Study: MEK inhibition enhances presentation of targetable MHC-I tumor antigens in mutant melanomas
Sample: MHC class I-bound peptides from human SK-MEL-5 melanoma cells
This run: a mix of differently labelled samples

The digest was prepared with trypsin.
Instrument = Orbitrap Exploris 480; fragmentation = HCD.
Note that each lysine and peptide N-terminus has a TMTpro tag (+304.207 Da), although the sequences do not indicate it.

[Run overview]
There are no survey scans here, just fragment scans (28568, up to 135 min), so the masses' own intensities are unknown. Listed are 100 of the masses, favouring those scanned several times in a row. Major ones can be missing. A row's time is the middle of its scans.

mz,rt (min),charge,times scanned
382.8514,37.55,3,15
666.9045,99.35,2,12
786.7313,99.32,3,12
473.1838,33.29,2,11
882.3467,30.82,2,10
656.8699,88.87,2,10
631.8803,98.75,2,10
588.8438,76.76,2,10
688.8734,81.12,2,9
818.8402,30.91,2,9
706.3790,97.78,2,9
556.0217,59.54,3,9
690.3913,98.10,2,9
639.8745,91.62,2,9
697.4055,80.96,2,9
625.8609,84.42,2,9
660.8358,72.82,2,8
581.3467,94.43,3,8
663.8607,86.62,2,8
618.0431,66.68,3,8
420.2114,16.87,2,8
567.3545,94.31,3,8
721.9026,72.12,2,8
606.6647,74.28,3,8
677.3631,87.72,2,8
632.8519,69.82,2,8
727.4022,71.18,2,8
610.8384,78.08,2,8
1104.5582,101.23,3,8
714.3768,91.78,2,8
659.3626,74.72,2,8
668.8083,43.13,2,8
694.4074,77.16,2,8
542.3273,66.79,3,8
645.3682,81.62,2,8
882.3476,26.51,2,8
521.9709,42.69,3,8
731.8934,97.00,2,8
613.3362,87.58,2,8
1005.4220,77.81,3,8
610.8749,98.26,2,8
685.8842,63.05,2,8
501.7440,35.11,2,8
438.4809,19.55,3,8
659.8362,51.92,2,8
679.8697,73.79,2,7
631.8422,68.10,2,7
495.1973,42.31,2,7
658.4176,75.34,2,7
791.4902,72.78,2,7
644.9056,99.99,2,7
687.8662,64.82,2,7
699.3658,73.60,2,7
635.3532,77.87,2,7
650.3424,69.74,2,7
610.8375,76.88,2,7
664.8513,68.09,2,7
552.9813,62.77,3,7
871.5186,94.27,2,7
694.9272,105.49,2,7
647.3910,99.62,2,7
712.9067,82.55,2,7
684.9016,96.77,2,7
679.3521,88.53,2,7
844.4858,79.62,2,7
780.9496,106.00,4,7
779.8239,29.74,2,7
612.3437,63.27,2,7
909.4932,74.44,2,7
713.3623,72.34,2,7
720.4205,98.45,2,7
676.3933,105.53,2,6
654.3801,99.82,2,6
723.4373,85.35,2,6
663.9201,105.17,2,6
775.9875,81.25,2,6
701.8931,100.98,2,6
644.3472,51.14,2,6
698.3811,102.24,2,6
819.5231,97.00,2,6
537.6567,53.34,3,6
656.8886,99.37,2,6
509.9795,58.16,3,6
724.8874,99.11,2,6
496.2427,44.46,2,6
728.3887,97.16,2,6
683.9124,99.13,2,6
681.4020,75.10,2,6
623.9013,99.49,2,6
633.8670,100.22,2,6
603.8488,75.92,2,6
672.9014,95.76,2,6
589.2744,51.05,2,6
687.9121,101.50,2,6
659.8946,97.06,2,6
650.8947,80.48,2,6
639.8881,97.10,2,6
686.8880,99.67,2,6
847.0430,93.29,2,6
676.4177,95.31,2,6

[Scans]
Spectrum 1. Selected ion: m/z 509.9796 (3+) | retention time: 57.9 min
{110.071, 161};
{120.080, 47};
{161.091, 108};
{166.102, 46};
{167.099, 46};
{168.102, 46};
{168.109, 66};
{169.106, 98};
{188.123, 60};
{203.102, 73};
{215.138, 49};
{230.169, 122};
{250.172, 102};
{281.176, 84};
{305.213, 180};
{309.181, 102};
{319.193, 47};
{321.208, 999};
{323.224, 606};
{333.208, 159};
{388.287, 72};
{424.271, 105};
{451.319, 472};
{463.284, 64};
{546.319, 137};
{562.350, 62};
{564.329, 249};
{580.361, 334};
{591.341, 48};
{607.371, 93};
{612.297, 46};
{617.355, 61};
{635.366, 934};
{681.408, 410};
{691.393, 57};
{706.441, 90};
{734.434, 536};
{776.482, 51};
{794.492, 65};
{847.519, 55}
Call: GTTAVLTEK, probability 0.99
Source protein: Proteasome subunit beta type-7 (PSMB7, Q99436)
Fragment ions: 451.32 [y1]; 580.36 [y2]; 681.41 [y3]; 794.49 [y4]; 463.28 [b2]; 564.33 [b3]; 635.37 [b4]; 734.43 [b5]; 847.52 [b6]; 562.35 [y2-18]; 776.48 [y4-18]; 546.32 [b3-18]; 617.36 [b4-18]; 607.37 [a4]; 706.44 [a5]; 203.10 [int(TT)]; 215.14 [int(LT)]; 305.21 [intact tag]

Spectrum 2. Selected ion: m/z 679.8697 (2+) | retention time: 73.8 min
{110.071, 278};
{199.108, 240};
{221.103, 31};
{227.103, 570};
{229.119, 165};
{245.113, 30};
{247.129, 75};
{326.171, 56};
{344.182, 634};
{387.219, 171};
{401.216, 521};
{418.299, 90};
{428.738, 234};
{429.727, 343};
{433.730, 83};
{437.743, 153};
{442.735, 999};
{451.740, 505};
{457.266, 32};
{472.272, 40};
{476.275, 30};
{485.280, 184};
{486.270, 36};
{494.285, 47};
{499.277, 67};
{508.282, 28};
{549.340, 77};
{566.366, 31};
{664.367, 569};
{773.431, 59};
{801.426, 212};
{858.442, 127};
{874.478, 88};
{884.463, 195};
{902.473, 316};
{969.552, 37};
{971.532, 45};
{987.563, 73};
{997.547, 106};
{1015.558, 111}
Call: LMDHTIPEV, probability 0.99
Source protein: Syntenin-1 (SDCBP, O00560)
Fragment ions: 247.13 [y2]; 344.18 [y3]; 457.27 [y4]; 418.30 [b1]; 549.34 [b2]; 664.37 [b3]; 801.43 [b4]; 401.22 [b4^2]; 902.47 [b5]; 451.74 [b5^2]; 1015.56 [b6]; 508.28 [b6^2]; 229.12 [y2-18]; 326.17 [y3-18]; 884.46 [b5-18]; 442.74 [b5-18^2]; 997.55 [b6-18]; 499.28 [b6-18^2]; 773.43 [a4]; 874.48 [a5]; 987.56 [a6]; 199.11 [int(PE-28)]; 227.10 [int(PE)]; 110.07 [imm(H)]

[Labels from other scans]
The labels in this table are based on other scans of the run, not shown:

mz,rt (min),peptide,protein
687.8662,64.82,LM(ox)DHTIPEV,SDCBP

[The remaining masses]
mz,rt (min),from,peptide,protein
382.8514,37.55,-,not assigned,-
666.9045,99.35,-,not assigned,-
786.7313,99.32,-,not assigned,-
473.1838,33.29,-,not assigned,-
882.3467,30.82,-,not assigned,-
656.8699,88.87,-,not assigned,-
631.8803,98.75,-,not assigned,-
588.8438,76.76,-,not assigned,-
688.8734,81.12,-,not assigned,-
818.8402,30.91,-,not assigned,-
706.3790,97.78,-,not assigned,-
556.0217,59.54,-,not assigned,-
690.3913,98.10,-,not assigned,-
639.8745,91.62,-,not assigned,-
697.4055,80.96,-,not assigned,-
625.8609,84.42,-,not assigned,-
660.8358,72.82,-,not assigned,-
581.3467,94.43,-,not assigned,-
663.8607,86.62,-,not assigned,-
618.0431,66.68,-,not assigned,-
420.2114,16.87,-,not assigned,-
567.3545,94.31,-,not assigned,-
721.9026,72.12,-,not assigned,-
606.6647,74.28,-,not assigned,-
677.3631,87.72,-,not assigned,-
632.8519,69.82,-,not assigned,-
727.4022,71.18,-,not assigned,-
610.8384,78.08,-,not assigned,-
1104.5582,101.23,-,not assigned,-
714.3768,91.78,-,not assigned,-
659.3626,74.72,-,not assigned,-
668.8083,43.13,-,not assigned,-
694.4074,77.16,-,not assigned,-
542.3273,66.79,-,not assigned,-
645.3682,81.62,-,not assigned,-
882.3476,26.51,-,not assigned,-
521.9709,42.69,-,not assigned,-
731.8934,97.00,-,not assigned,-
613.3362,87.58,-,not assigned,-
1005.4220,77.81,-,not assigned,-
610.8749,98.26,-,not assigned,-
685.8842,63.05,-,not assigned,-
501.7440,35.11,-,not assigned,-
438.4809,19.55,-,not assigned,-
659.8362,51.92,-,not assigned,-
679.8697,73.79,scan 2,LMDHTIPEV,SDCBP
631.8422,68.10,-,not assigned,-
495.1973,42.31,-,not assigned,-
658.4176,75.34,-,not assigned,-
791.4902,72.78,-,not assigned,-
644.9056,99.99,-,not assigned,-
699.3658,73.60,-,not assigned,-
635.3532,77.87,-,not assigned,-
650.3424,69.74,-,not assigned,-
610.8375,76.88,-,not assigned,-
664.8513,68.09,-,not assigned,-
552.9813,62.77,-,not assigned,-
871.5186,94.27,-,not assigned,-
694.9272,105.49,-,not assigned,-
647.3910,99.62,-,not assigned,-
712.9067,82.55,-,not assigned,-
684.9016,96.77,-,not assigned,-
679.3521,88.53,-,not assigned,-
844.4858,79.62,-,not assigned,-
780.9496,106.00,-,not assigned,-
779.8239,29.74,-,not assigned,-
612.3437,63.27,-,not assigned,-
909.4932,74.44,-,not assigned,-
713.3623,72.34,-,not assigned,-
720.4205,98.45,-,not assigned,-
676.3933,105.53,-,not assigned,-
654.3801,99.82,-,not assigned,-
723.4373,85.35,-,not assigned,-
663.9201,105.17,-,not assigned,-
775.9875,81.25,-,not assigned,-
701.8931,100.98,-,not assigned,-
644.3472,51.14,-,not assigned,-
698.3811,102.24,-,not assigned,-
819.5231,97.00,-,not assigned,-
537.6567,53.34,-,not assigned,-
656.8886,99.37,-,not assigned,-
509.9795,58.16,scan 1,GTTAVLTEK,PSMB7
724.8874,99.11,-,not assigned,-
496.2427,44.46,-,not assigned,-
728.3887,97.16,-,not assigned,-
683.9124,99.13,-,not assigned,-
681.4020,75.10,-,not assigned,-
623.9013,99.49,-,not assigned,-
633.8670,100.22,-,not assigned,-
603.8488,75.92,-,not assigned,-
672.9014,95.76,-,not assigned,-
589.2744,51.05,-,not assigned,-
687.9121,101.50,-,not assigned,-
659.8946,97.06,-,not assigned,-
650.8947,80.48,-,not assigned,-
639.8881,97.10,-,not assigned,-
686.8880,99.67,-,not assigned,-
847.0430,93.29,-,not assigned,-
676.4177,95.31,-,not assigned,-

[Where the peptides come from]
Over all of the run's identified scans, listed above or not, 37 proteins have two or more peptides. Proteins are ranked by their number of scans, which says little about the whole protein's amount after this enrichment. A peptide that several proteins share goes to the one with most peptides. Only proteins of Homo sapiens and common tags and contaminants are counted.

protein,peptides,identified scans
"Vimentin (VIM, P08670)",13,44
"Histone H2B type 1-D (H2BC5, P58876) (or a close relative)",6,36
"Actin, cytoplasmic 2 (ACTG1, P63261) (or a close relative)",5,35
"Syntenin-1 (SDCBP, O00560)",2,31
"Large ribosomal subunit protein eL13 (RPL13, P26373)",6,28
"Lon protease homolog 2, peroxisomal (LONP2, Q86WA8)",4,26
"PRELI domain containing protein 3B (PRELID3B, Q9Y3B1)",3,23
"Small ribosomal subunit protein uS3 (RPS3, P23396)",3,23
"Elongation factor 1-alpha 1 (EEF1A1, P68104) (or a close relative)",4,21
"U5 small nuclear ribonucleoprotein 200 kDa helicase (SNRNP200, O75643)",3,20
"Albumin (ALB, P02769, Bos taurus), a common contaminant",7,19
"Large ribosomal subunit protein eL31 (RPL31, P62899)",2,16
"Small ribosomal subunit protein eS1 (RPS3A, P61247)",3,15
"E3 ubiquitin-protein ligase BRE1A (RNF20, Q5VTR2)",3,13
"PRELI domain-containing protein 1, mitochondrial (PRELID1, Q9Y255)",2,13
"Protein prune homolog 2 (PRUNE2, Q8WUY3)",2,12
"Myosin-11 (MYH11, P35749) (or a close relative)",3,11
"Exocyst complex component 6 (EXOC6, Q8TAG9)",2,11
"DNA topoisomerase 2-beta (TOP2B, Q02880)",2,11
"Transmembrane glycoprotein NMB (GPNMB, Q14956)",2,10
"Ceramide glucosyltransferase (UGCG, Q16739)",2,9
"Histone H1.4 (H1-4, P10412)",2,9
"Acid ceramidase (ASAH1, Q13510)",2,9
"T-complex protein 1 subunit eta (CCT7, Q99832)",2,9
"Large ribosomal subunit protein eL42 (RPL36A, P83881) (or a close relative)",2,8
"Ubiquitin-ribosomal protein eL40 fusion protein (UBA52, P62987)",2,7
"Large ribosomal subunit protein uL30 (RPL7, P18124)",2,6
"Histone H4 (H4C1, P62805)",2,6
"Proteasome subunit beta type-7 (PSMB7, Q99436)",2,6
"Formin-1 (FMN1, Q68DA7)",2,5
"Small ribosomal subunit protein uS11 (RPS14, P62263)",2,5
"Src substrate cortactin (CTTN, Q14247)",2,5
"ATP-dependent RNA helicase DDX3X (DDX3X, O00571) (or a close relative)",2,5
"Centromere protein F (CENPF, P49454)",2,4
"Thymosin beta-10 (TMSB10, P63313)",2,4
"Large ribosomal subunit protein uL23 (RPL23A, P62750)",3,3
"RNA-binding protein 14 (RBM14, Q96PK6)",2,3